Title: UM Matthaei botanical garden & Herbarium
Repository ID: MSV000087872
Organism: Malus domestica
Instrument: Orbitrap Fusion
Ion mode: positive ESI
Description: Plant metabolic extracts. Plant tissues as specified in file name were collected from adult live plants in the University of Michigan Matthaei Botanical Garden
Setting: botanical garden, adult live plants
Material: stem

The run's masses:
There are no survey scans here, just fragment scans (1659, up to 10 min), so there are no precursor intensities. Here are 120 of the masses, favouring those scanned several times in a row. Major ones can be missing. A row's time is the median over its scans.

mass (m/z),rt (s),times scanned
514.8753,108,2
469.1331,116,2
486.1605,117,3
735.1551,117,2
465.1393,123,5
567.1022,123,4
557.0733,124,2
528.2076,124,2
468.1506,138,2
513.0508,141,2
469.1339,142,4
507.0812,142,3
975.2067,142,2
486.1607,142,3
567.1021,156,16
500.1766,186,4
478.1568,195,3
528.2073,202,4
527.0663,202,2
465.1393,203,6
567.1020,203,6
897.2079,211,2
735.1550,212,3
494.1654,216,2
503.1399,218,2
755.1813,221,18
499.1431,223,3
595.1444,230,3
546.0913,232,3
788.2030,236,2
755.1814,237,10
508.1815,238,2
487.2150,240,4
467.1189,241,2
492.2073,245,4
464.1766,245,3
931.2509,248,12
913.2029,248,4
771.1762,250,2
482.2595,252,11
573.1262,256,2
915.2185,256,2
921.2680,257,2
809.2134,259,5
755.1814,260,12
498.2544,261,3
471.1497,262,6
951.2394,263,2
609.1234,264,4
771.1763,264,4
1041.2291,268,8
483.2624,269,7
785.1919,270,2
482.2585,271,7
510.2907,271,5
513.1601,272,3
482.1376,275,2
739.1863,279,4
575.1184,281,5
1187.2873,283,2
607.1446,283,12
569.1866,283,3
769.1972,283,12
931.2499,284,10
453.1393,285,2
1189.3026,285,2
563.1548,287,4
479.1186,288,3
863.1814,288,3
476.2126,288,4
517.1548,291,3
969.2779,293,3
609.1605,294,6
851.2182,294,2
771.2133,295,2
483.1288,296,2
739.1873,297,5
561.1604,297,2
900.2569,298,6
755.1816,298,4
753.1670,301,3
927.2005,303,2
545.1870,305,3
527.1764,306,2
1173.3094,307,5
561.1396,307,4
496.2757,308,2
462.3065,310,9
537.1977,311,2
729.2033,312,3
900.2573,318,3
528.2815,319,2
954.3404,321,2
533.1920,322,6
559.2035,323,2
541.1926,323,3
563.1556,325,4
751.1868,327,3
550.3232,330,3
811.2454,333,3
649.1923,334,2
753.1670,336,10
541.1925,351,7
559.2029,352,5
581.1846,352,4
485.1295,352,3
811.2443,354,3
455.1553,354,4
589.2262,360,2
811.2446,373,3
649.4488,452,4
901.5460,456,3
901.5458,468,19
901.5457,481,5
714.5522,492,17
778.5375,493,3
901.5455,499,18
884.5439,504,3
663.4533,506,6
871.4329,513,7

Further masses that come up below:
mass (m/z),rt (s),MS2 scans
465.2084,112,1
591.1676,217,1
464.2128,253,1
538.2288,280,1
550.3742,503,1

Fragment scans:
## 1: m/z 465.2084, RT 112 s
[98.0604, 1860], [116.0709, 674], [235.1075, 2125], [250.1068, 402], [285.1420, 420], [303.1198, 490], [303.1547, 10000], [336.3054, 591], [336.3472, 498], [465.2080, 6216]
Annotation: [M+H]+ of C19H32N2O11; a weak lead is COC1=C(NC(CCC(N)=O)COC2OC(CO)C(O)C(O)C2O)CC(O)(CO)CC1=O or something close to it. (p = 0.51).
Ranked candidates for C19H32N2O11 [M+H]+: COC1=C(NC(CCC(N)=O)COC2OC(CO)C(O)C(O)C2O)CC(O)(CO)CC1=O 38%; COC1=C(NC(CCC(N)=O)COC2C(CO)OC(O)C(O)C2O)CC(O)(CO)CC1=O 18%; COC1=C(NC(CO)CCC(N)=O)CC(CO)(OC2C(CO)OC(O)C(O)C2O)CC1=O 3%; other 41%
Peak assignments: 98.0604 = C5H8NO+; 116.0709 = C5H10NO2+; 235.1075 = C12H15N2O3+; 250.1068 = C13H16NO4+; 303.1198 = C12H19N2O7+; 303.1547 = C13H23N2O6+; 465.2080 = C19H33N2O11+ (precursor)

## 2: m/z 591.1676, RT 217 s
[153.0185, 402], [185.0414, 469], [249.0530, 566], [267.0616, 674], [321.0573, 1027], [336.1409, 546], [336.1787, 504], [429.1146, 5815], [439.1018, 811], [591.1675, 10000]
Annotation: [M+Na]+ of C26H32O14; a weak lead is O=C(OCc1ccccc1)c1c(OC2OC(CO)C(O)C(O)C2O)cccc1OC1OC(CO)C(O)C(O)C1O or something close to it. (p = 0.51). Likely class: Organooxygen compounds.
Ranked candidates for C26H32O14 [M+Na]+: O=C(OCc1ccccc1)c1c(OC2OC(CO)C(O)C(O)C2O)cccc1OC1OC(CO)C(O)C(O)C1O 23%; O=C(OCc1ccccc1)c1cccc(OC2OC(CO)C(O)C(O)C2O)c1OC1OC(CO)C(O)C(O)C1O 11%; other 66%
Peak assignments: 153.0185 = C7H5O4+; 185.0414 = C6H10NaO5+; 249.0530 = C14H10NaO3+; 321.0573 = C13H14NaO8+; 429.1146 = C20H22NaO9+; 591.1675 = C26H32NaO14+ (precursor)

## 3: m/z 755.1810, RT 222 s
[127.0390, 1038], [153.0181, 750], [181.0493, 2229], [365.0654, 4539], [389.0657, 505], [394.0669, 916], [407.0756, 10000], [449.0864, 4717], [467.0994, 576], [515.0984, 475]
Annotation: C36H35O18+; most likely C36H34O18 as [M+H]+. No structure assigned. (p = 0.78). Likely class: Flavonoids.
Peak assignments: 127.0390 = C6H7O3+; 153.0181 = C7H5O4+; 181.0493 = C9H9O4+; 365.0654 = C20H13O7+; 389.0657 = C22H13O7+; 407.0756 = C22H15O8+; 449.0864 = C24H17O9+; 467.0994 = C24H19O10+; 515.0984 = C28H19O10+

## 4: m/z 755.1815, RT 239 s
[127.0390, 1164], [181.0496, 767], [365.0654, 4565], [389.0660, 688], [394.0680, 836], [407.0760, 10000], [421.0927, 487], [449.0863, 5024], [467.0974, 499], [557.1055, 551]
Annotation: C36H35O18+; most likely C36H34O18 as [M+H]+. No structure assigned. (p = 0.78).
Peak assignments: 127.0390 = C6H7O3+; 181.0496 = C9H9O4+; 365.0654 = C20H13O7+; 389.0660 = C22H13O7+; 407.0760 = C22H15O8+; 421.0927 = C23H17O8+; 449.0863 = C24H17O9+; 467.0974 = C24H19O10+; 557.1055 = C30H21O11+

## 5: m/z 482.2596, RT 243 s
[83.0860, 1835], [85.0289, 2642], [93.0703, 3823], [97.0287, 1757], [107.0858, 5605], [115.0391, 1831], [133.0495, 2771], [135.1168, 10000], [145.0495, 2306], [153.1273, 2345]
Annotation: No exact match. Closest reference: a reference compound, CC(O)C=CC1C(C)CC(OC2OC(COC3OCC(O)(CO)C3O)C(O)C(O)C2O)CC1(C)C ([M+NH4]+ 524.3065), shifted by -42.0470 (-C3H6). Likely C21H36O11, observed as [M+NH4]+. The scaffold is a hypothesis.
Peak assignments: 83.0860 = C6H11+; 85.0289 = C4H5O2+; 93.0703 = C7H9+; 97.0287 = C5H5O2+; 107.0858 = C8H11+; 115.0391 = C5H7O3+; 133.0495 = C5H9O4+; 135.1168 = C10H15+; 145.0495 = C6H9O4+; 153.1273 = C10H17O+

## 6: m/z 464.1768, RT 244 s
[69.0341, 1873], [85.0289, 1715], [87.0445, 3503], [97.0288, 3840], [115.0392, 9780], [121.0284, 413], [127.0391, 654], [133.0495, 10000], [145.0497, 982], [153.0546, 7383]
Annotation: Level 3: C19H26O12 | [M+NH4]+ | Gaultherin or isomer | COC(=O)c1ccccc1OC1OC(COC2OCC(O)C(O)C2O)C(O)C(O)C1O.
Peak assignments: 69.0341 = C4H5O+; 85.0289 = C4H5O2+; 87.0445 = C4H7O2+; 97.0288 = C5H5O2+; 115.0392 = C5H7O3+; 121.0284 = C7H5O2+; 127.0391 = C6H7O3+; 133.0495 = C5H9O4+; 145.0497 = C6H9O4+; 153.0546 = C8H9O3+

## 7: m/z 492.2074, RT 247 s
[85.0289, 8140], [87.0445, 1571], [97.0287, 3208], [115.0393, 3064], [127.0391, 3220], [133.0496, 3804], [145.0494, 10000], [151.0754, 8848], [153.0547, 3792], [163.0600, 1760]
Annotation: C21H30O12, [M+NH4]+: C=CCc1ccc(OC2OC(COC3OC(CO)C(O)C(O)C3O)C(O)C(O)C2O)c(O)c1 or an isomer (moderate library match). Ambiguous: 4-Allyl-o-phenylenebis(beta-D-glucopyranoside) (C=CCc1ccc(OC2OC(CO)C(O)C(O)C2O)c(OC2OC(CO)C(O)C(O)C2O)c1) fits too.
Peak assignments: 85.0289 = C4H5O2+; 97.0287 = C5H5O2+; 127.0391 = C6H7O3+; 145.0494 = C6H9O4+; 151.0754 = C9H11O2+; 163.0600 = C6H11O5+

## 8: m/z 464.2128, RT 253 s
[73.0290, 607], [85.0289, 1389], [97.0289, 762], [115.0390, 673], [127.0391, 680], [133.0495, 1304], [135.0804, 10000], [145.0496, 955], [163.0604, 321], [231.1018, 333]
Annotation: [M+NH4]+ of C20H30O11; a weak lead is COc1ccc(CCOC2OC(COC3OC(CO)C(O)C3O)C(O)C(O)C2O)cc1 or something close to it. (p = 0.51).
Ranked candidates for C20H30O11 [M+NH4]+: COc1ccc(CCOC2OC(COC3OC(CO)C(O)C3O)C(O)C(O)C2O)cc1 36%; COc1ccc(CCOC2OC(COC3OCC(O)C(O)C3O)C(O)C(O)C2O)cc1 4%; other 60%
Peak assignments: 73.0290 = C3H5O2+; 85.0289 = C4H5O2+; 97.0289 = C5H5O2+; 115.0390 = C5H7O3+; 127.0391 = C6H7O3+; 133.0495 = C5H9O4+; 135.0804 = C9H11O+; 145.0496 = C6H9O4+

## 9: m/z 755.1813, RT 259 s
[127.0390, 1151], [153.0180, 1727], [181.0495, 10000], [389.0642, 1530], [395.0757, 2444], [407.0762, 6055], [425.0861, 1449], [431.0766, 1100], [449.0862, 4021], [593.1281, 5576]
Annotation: C36H35O18+; most likely C36H34O18 as [M+H]+. No structure assigned. (p = 0.80).
Peak assignments: 127.0390 = C6H7O3+; 153.0180 = C7H5O4+; 181.0495 = C9H9O4+; 389.0642 = C22H13O7+; 395.0757 = C21H15O8+; 407.0762 = C22H15O8+; 425.0861 = C22H17O9+; 431.0766 = C24H15O8+; 449.0862 = C24H17O9+; 593.1281 = C30H25O13+

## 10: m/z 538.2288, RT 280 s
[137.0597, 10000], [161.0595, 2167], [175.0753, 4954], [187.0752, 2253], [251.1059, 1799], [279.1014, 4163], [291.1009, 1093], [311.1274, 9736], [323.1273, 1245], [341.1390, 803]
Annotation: Level 3: C26H32O11 | [M+NH4]+ | Dehydrodiconiferyl alcohol 4-O-beta-D-glucopyranoside or isomer | COc1cc(C2Oc3c(OC)cc(C=CCO)cc3C2CO)ccc1OC1OC(CO)C(O)C(O)C1O.
Peak assignments: 137.0597 = C8H9O2+; 161.0595 = C10H9O2+; 175.0753 = C11H11O2+; 187.0752 = C12H11O2+; 251.1059 = C17H15O2+; 279.1014 = C18H15O3+; 291.1009 = C19H15O3+; 311.1274 = C19H19O4+; 341.1390 = C20H21O5+

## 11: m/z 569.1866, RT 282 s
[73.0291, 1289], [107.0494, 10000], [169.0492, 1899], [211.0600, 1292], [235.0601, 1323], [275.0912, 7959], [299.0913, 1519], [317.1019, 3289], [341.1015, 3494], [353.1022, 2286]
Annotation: [M+H]+ of C26H32O14; a weak lead is O=C(CCc1ccc(O)cc1)c1c(O)cc(O)cc1OC1OC(CO)C(O)C(O)C1OC1OCC(O)C(O)C1O or something close to it. (p = 0.51).
Peak assignments: 73.0291 = C3H5O2+; 107.0494 = C7H7O+; 169.0492 = C8H9O4+; 211.0600 = C10H11O5+; 235.0601 = C12H11O5+; 275.0912 = C15H15O5+; 299.0913 = C17H15O5+; 317.1019 = C17H17O6+; 341.1015 = C19H17O6+

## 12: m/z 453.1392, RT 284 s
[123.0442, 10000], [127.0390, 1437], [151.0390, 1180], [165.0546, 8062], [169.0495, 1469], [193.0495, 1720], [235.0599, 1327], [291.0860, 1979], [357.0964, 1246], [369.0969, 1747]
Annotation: Likely Aspalathin, O=C(CCc1ccc(O)c(O)c1)c1c(O)cc(O)c(C2OC(CO)C(O)C(O)C2O)c1O or a close isomer (C21H24O11, [M+H]+). (p = 0.77).
Ranked candidates for C21H24O11 [M+H]+: Aspalathin, O=C(CCc1ccc(O)c(O)c1)c1c(O)cc(O)c(C2OC(CO)C(O)C(O)C2O)c1O 22%; other 78%
Peak assignments: 123.0442 = C7H7O2+; 127.0390 = C6H7O3+; 151.0390 = C8H7O3+; 165.0546 = C9H9O3+; 169.0495 = C8H9O4+; 193.0495 = C10H9O4+; 235.0599 = C12H11O5+; 291.0860 = C15H15O6+; 357.0964 = C19H17O7+; 369.0969 = C20H17O7+

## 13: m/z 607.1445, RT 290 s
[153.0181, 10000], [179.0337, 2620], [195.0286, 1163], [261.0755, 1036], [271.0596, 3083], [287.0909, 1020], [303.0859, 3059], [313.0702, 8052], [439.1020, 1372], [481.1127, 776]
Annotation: Appears at about the same time as scan 11, and the two masses fit one molecule, C26H32O14, as [M+H]+ there and [M+K]+ here. Without that clue: C31H27O13+; most likely C31H26O13 as [M+H]+. No structure assigned. (p = 0.91). Likely class: Flavonoids.
Peak assignments: 153.0181 = C7H5O4+; 179.0337 = C9H7O4+; 195.0286 = C9H7O5+; 261.0755 = C14H13O5+; 271.0596 = C15H11O5+; 287.0909 = C16H15O5+; 303.0859 = C16H15O6+; 313.0702 = C17H13O6+; 439.1020 = C23H19O9+; 481.1127 = C25H21O10+

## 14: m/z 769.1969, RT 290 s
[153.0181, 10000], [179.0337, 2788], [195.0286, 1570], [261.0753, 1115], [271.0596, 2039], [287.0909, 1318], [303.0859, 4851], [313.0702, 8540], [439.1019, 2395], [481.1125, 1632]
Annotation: C37H37O18+; most likely C37H36O18 as [M+H]+. No structure assigned. (p = 0.98).
Peak assignments: 153.0181 = C7H5O4+; 179.0337 = C9H7O4+; 195.0286 = C9H7O5+; 261.0753 = C14H13O5+; 271.0596 = C15H11O5+; 287.0909 = C16H15O5+; 303.0859 = C16H15O6+; 313.0702 = C17H13O6+; 439.1019 = C23H19O9+; 481.1125 = C25H21O10+

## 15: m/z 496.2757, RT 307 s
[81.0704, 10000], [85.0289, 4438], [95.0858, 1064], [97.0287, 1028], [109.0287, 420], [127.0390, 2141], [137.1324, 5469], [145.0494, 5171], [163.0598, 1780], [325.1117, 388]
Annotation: [M+NH4]+ of C22H38O11; a weak lead is Jasminoside N, CC(C)=CCCC(C)=CCOC1OC(COC2OC(CO)C(O)C(O)C2O)C(O)C(O)C1O or something close to it. (p = 0.51). Likely class: Prenol lipids.
Ranked candidates for C22H38O11 [M+NH4]+: Jasminoside N, CC(C)=CCCC(C)=CCOC1OC(COC2OC(CO)C(O)C(O)C2O)C(O)C(O)C1O 12%; C=CC(C)(CCC=C(C)C)OC1OC(CO)C(OC2OC(CO)C(O)C(O)C2O)C(O)C1O 9%; CC(C)=CCCC(C)=CCOC1OC(CO)C(OC2OC(CO)C(O)C(O)C2O)C(O)C1O 6%; C=CC(C)(CCC=C(C)C)OC1OC(COC2OC(CO)C(O)C(O)C2O)C(O)C(O)C1O (in silico) 3%; other 70%
Peak assignments: 81.0704 = C6H9+; 85.0289 = C4H5O2+; 95.0858 = C7H11+; 97.0287 = C5H5O2+; 109.0287 = C6H5O2+; 127.0390 = C6H7O3+; 137.1324 = C10H17+; 145.0494 = C6H9O4+; 163.0598 = C6H11O5+

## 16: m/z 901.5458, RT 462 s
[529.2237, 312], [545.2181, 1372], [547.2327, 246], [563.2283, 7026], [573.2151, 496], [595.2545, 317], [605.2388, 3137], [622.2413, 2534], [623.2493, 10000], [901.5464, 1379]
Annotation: [M+H]+ of C55H72N4O7; a weak lead is C=CC1=C(C)C2=NC1=CC1=NC(=C(CC)C1=CO)C=c1[nH]c3c(c1C)C(=O)C(O)(C(=O)OC)C=3C1=NC(=C2)C(C)C1CCC(=O)OCC=C(C)CCCC(C)CCCC(C)CCCC(C)C or something close to it. (p = 0.51).
Peak assignments: 545.2181 = C33H29N4O4+; 563.2283 = C33H31N4O5+; 573.2151 = C34H29N4O5+; 605.2388 = C35H33N4O6+; 622.2413 = C35H34N4O7+•; 623.2493 = C35H35N4O7+; 901.5464 = C55H73N4O7+ (precursor)

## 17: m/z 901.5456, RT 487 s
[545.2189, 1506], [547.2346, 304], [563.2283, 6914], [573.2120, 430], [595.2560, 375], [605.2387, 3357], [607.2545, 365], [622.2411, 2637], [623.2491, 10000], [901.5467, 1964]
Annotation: [M+H]+ of C55H72N4O7; a weak lead is C=CC1=C(C)C2=NC1=CC1=NC(=C(CC)C1=CO)C=c1[nH]c3c(c1C)C(=O)C(O)(C(=O)OC)C=3C1=NC(=C2)C(C)C1CCC(=O)OCC=C(C)CCCC(C)CCCC(C)CCCC(C)C or something close to it. (p = 0.51).
Peak assignments: 545.2189 = C33H29N4O4+; 563.2283 = C33H31N4O5+; 573.2120 = C34H29N4O5+; 605.2387 = C35H33N4O6+; 622.2411 = C35H34N4O7+•; 623.2491 = C35H35N4O7+; 901.5467 = C55H73N4O7+ (precursor)

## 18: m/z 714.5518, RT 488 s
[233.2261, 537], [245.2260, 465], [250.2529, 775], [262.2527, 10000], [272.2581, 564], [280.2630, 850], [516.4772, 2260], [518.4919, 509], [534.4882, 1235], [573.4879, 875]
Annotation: Tentatively the lipid HexCer 34:2;O3 (C40H75NO9, [M+H]+). (p = 0.63).
Peak assignments: 233.2261 = C17H29+; 245.2260 = C18H29+; 250.2529 = C17H32N+; 262.2527 = C18H32N+; 272.2581 = C16H34NO2+; 280.2630 = C18H34NO+; 516.4772 = C34H62NO2+; 518.4919 = C34H64NO2+; 534.4882 = C34H64NO3+; 573.4879 = C37H65O4+

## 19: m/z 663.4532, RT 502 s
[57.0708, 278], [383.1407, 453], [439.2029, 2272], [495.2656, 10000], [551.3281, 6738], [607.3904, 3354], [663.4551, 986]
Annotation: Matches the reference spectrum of Tris(2,4-di-tert-butylphenyl)phosphate. Formula C42H63O4P, ion [M+H]+, structure CC(C)(C)c1ccc(OP(=O)(Oc2ccc(C(C)(C)C)cc2C(C)(C)C)Oc2ccc(C(C)(C)C)cc2C(C)(C)C)c(C(C)(C)C)c1.
Peak assignments: 383.1407 = C22H24O4P+; 439.2029 = C26H32O4P+; 495.2656 = C30H40O4P+; 551.3281 = C34H48O4P+; 607.3904 = C38H56O4P+ (C4H8 lost); 663.4551 = C42H64O4P+ (precursor)

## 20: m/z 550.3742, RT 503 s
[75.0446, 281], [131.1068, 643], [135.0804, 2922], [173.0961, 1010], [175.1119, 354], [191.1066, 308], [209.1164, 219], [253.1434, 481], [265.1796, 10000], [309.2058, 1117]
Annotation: [M+NH4]+ of C31H48O7; best candidate, uncertain: CCCCOCCOCC(O)COc1ccc(C(C)(C)c2ccc(OCC(O)COCCCC)cc2)cc1. (p = 0.65).
Ranked candidates for C31H48O7 [M+NH4]+: CCCCOCCOCC(O)COc1ccc(C(C)(C)c2ccc(OCC(O)COCCCC)cc2)cc1 65%; CC(C)COCCOCC(O)COc1ccc(C(C)(C)c2ccc(OCC(O)COCC(C)C)cc2)cc1 (in silico) 3%; other 32%
Peak assignments: 131.1068 = C7H15O2+; 135.0804 = C9H11O+; 173.0961 = C12H13O+; 253.1434 = C14H21O4+; 265.1796 = C16H25O3+; 309.2058 = C18H29O4+

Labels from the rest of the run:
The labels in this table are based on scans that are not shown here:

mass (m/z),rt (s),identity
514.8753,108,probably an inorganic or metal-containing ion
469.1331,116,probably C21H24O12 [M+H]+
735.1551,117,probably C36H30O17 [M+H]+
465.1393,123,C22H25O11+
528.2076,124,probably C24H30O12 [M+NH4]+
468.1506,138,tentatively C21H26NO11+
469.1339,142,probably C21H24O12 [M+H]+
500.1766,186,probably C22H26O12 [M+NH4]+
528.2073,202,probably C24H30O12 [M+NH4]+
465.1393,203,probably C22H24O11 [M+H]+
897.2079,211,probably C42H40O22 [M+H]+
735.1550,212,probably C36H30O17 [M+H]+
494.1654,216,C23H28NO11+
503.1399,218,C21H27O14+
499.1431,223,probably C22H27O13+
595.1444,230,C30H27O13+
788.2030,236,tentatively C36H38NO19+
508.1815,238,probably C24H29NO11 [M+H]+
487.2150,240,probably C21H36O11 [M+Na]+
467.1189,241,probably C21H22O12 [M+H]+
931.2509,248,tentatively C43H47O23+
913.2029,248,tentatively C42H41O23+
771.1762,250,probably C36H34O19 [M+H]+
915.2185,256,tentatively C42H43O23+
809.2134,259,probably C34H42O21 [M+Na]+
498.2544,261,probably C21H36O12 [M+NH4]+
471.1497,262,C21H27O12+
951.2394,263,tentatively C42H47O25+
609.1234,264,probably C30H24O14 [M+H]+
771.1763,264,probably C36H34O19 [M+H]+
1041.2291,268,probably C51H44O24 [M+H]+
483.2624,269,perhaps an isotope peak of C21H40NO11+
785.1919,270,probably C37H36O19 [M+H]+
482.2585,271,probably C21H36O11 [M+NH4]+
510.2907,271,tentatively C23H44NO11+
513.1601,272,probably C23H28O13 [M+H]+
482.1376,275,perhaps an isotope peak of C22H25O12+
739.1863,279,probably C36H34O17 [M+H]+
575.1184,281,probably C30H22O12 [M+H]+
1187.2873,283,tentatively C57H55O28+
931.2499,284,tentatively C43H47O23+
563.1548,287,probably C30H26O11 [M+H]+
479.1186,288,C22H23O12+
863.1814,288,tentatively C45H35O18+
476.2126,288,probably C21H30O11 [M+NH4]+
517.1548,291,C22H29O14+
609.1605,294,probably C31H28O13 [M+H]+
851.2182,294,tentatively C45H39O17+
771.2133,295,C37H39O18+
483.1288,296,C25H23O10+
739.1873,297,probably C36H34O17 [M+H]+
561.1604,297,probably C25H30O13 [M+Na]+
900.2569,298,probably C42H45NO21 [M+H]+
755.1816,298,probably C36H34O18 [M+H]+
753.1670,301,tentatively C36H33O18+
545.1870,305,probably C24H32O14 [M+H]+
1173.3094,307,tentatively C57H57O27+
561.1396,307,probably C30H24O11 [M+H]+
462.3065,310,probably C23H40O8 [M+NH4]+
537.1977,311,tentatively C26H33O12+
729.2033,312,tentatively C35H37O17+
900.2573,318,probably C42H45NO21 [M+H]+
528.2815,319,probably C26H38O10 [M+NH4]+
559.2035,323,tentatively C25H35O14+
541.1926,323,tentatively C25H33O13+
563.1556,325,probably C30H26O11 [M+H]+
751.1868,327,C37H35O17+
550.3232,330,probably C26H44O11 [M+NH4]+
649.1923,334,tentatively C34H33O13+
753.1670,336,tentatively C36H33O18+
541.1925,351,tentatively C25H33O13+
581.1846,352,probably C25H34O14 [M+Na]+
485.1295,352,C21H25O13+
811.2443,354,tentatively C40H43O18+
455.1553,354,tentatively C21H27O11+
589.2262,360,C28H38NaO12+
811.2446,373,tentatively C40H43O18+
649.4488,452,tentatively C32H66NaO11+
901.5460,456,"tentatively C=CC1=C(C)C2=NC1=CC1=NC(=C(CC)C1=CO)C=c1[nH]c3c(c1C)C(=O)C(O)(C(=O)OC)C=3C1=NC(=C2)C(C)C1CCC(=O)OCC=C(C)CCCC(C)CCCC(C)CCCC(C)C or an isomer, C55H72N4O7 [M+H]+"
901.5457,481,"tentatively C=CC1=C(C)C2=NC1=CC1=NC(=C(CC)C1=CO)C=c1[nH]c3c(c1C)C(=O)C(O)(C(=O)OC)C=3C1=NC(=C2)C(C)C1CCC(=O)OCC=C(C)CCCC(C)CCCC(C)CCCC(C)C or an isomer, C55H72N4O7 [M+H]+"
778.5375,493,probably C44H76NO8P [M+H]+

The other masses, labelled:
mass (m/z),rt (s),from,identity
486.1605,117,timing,probably [M+NH4]+ of the molecule that gives 469.1331 (C21H24O12)
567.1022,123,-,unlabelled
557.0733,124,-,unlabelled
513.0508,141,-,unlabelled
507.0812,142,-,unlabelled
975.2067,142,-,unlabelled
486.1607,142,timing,probably [M+NH4]+ of the molecule that gives 469.1339 (C21H24O12)
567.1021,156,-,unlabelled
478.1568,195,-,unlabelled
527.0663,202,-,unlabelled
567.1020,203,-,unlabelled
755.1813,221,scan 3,probably C36H34O18 [M+H]+
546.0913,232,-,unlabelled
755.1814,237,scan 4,probably C36H34O18 [M+H]+
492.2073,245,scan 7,"tentatively C=CCc1ccc(OC2OC(COC3OC(CO)C(O)C(O)C3O)C(O)C(O)C2O)c(O)c1 or an isomer, C21H30O12 [M+NH4]+"
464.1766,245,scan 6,"tentatively Gaultherin or an isomer, C19H26O12 [M+NH4]+"
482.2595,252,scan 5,probably C21H36O11 [M+NH4]+
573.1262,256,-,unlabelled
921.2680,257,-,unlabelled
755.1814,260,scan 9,probably C36H34O18 [M+H]+
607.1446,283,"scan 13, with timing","probably C31H26O13 [M+H]+, though it may just be [M+K]+ of the molecule that gives 569.1866 (C26H32O14)"
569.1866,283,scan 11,"tentatively O=C(CCc1ccc(O)cc1)c1c(O)cc(O)cc1OC1OC(CO)C(O)C(O)C1OC1OCC(O)C(O)C1O or an isomer, C26H32O14 [M+H]+"
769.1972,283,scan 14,probably C37H36O18 [M+H]+
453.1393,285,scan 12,"likely Aspalathin or an isomer, C21H24O11 [M+H]+"
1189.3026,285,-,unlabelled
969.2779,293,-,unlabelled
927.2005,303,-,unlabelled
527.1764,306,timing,probably [M+H-H2O]+ of the molecule that gives 545.1870 (C24H32O14)
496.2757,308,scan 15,"tentatively Jasminoside N or an isomer, C22H38O11 [M+NH4]+"
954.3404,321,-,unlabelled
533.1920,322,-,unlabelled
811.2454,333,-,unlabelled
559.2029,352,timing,probably [M+H]+ of the molecule that gives 581.1846 (C25H34O14)
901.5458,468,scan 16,"tentatively C=CC1=C(C)C2=NC1=CC1=NC(=C(CC)C1=CO)C=c1[nH]c3c(c1C)C(=O)C(O)(C(=O)OC)C=3C1=NC(=C2)C(C)C1CCC(=O)OCC=C(C)CCCC(C)CCCC(C)CCCC(C)C or an isomer, C55H72N4O7 [M+H]+"
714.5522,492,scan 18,"tentatively HexCer 34:2;O3, C40H75NO9 [M+H]+"
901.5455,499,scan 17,"tentatively C=CC1=C(C)C2=NC1=CC1=NC(=C(CC)C1=CO)C=c1[nH]c3c(c1C)C(=O)C(O)(C(=O)OC)C=3C1=NC(=C2)C(C)C1CCC(=O)OCC=C(C)CCCC(C)CCCC(C)CCCC(C)C or an isomer, C55H72N4O7 [M+H]+"
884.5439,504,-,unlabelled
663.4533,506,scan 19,"putatively Tris(2,4-di-tert-butylphenyl)phosphate, C42H63O4P [M+H]+, usually a lab contaminant"
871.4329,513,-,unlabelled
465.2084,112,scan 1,"tentatively COC1=C(NC(CCC(N)=O)COC2OC(CO)C(O)C(O)C2O)CC(O)(CO)CC1=O or an isomer, C19H32N2O11 [M+H]+"
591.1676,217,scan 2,"tentatively O=C(OCc1ccccc1)c1c(OC2OC(CO)C(O)C(O)C2O)cccc1OC1OC(CO)C(O)C(O)C1O or an isomer, C26H32O14 [M+Na]+"
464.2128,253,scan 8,"tentatively COc1ccc(CCOC2OC(COC3OC(CO)C(O)C3O)C(O)C(O)C2O)cc1 or an isomer, C20H30O11 [M+NH4]+"
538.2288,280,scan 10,"tentatively Dehydrodiconiferyl alcohol 4-O-beta-D-glucopyranoside or an isomer, C26H32O11 [M+NH4]+"
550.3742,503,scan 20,"tentatively CCCCOCCOCC(O)COc1ccc(C(C)(C)c2ccc(OCC(O)COCCCC)cc2)cc1, C31H48O7 [M+NH4]+, usually a lab contaminant"

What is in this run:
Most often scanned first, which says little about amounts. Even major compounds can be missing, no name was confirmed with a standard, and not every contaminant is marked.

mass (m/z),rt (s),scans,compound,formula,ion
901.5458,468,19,tentatively C=CC1=C(C)C2=NC1=CC1=NC(=C(CC)C1=CO)C=c1[nH]c3c(c1C)C(=O)C(O)(C(=O)OC)C=3C1=NC(=C2)C(C)C1CCC(=O)OCC=C(C)CCCC(C)CCCC(C)CCCC(C)C or an isomer,C55H72N4O7,[M+H]+
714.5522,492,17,tentatively HexCer 34:2;O3,C40H75NO9,[M+H]+
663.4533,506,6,"putatively Tris(2,4-di-tert-butylphenyl)phosphate, usually a lab contaminant",C42H63O4P,[M+H]+
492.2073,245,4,tentatively C=CCc1ccc(OC2OC(COC3OC(CO)C(O)C(O)C3O)C(O)C(O)C2O)c(O)c1 or an isomer,C21H30O12,[M+NH4]+
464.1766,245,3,tentatively Gaultherin or an isomer,C19H26O12,[M+NH4]+
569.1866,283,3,tentatively O=C(CCc1ccc(O)cc1)c1c(O)cc(O)cc1OC1OC(CO)C(O)C(O)C1OC1OCC(O)C(O)C1O or an isomer,C26H32O14,[M+H]+
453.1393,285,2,likely Aspalathin or an isomer,C21H24O11,[M+H]+
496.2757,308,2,tentatively Jasminoside N or an isomer,C22H38O11,[M+NH4]+
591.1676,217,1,tentatively O=C(OCc1ccccc1)c1c(OC2OC(CO)C(O)C(O)C2O)cccc1OC1OC(CO)C(O)C(O)C1O or an isomer,C26H32O14,[M+Na]+
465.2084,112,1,tentatively COC1=C(NC(CCC(N)=O)COC2OC(CO)C(O)C(O)C2O)CC(O)(CO)CC1=O or an isomer,C19H32N2O11,[M+H]+
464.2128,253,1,tentatively COc1ccc(CCOC2OC(COC3OC(CO)C(O)C3O)C(O)C(O)C2O)cc1 or an isomer,C20H30O11,[M+NH4]+
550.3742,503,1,"tentatively CCCCOCCOCC(O)COc1ccc(C(C)(C)c2ccc(OCC(O)COCCCC)cc2)cc1, usually a lab contaminant",C31H48O7,[M+NH4]+
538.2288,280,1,tentatively Dehydrodiconiferyl alcohol 4-O-beta-D-glucopyranoside or an isomer,C26H32O11,[M+NH4]+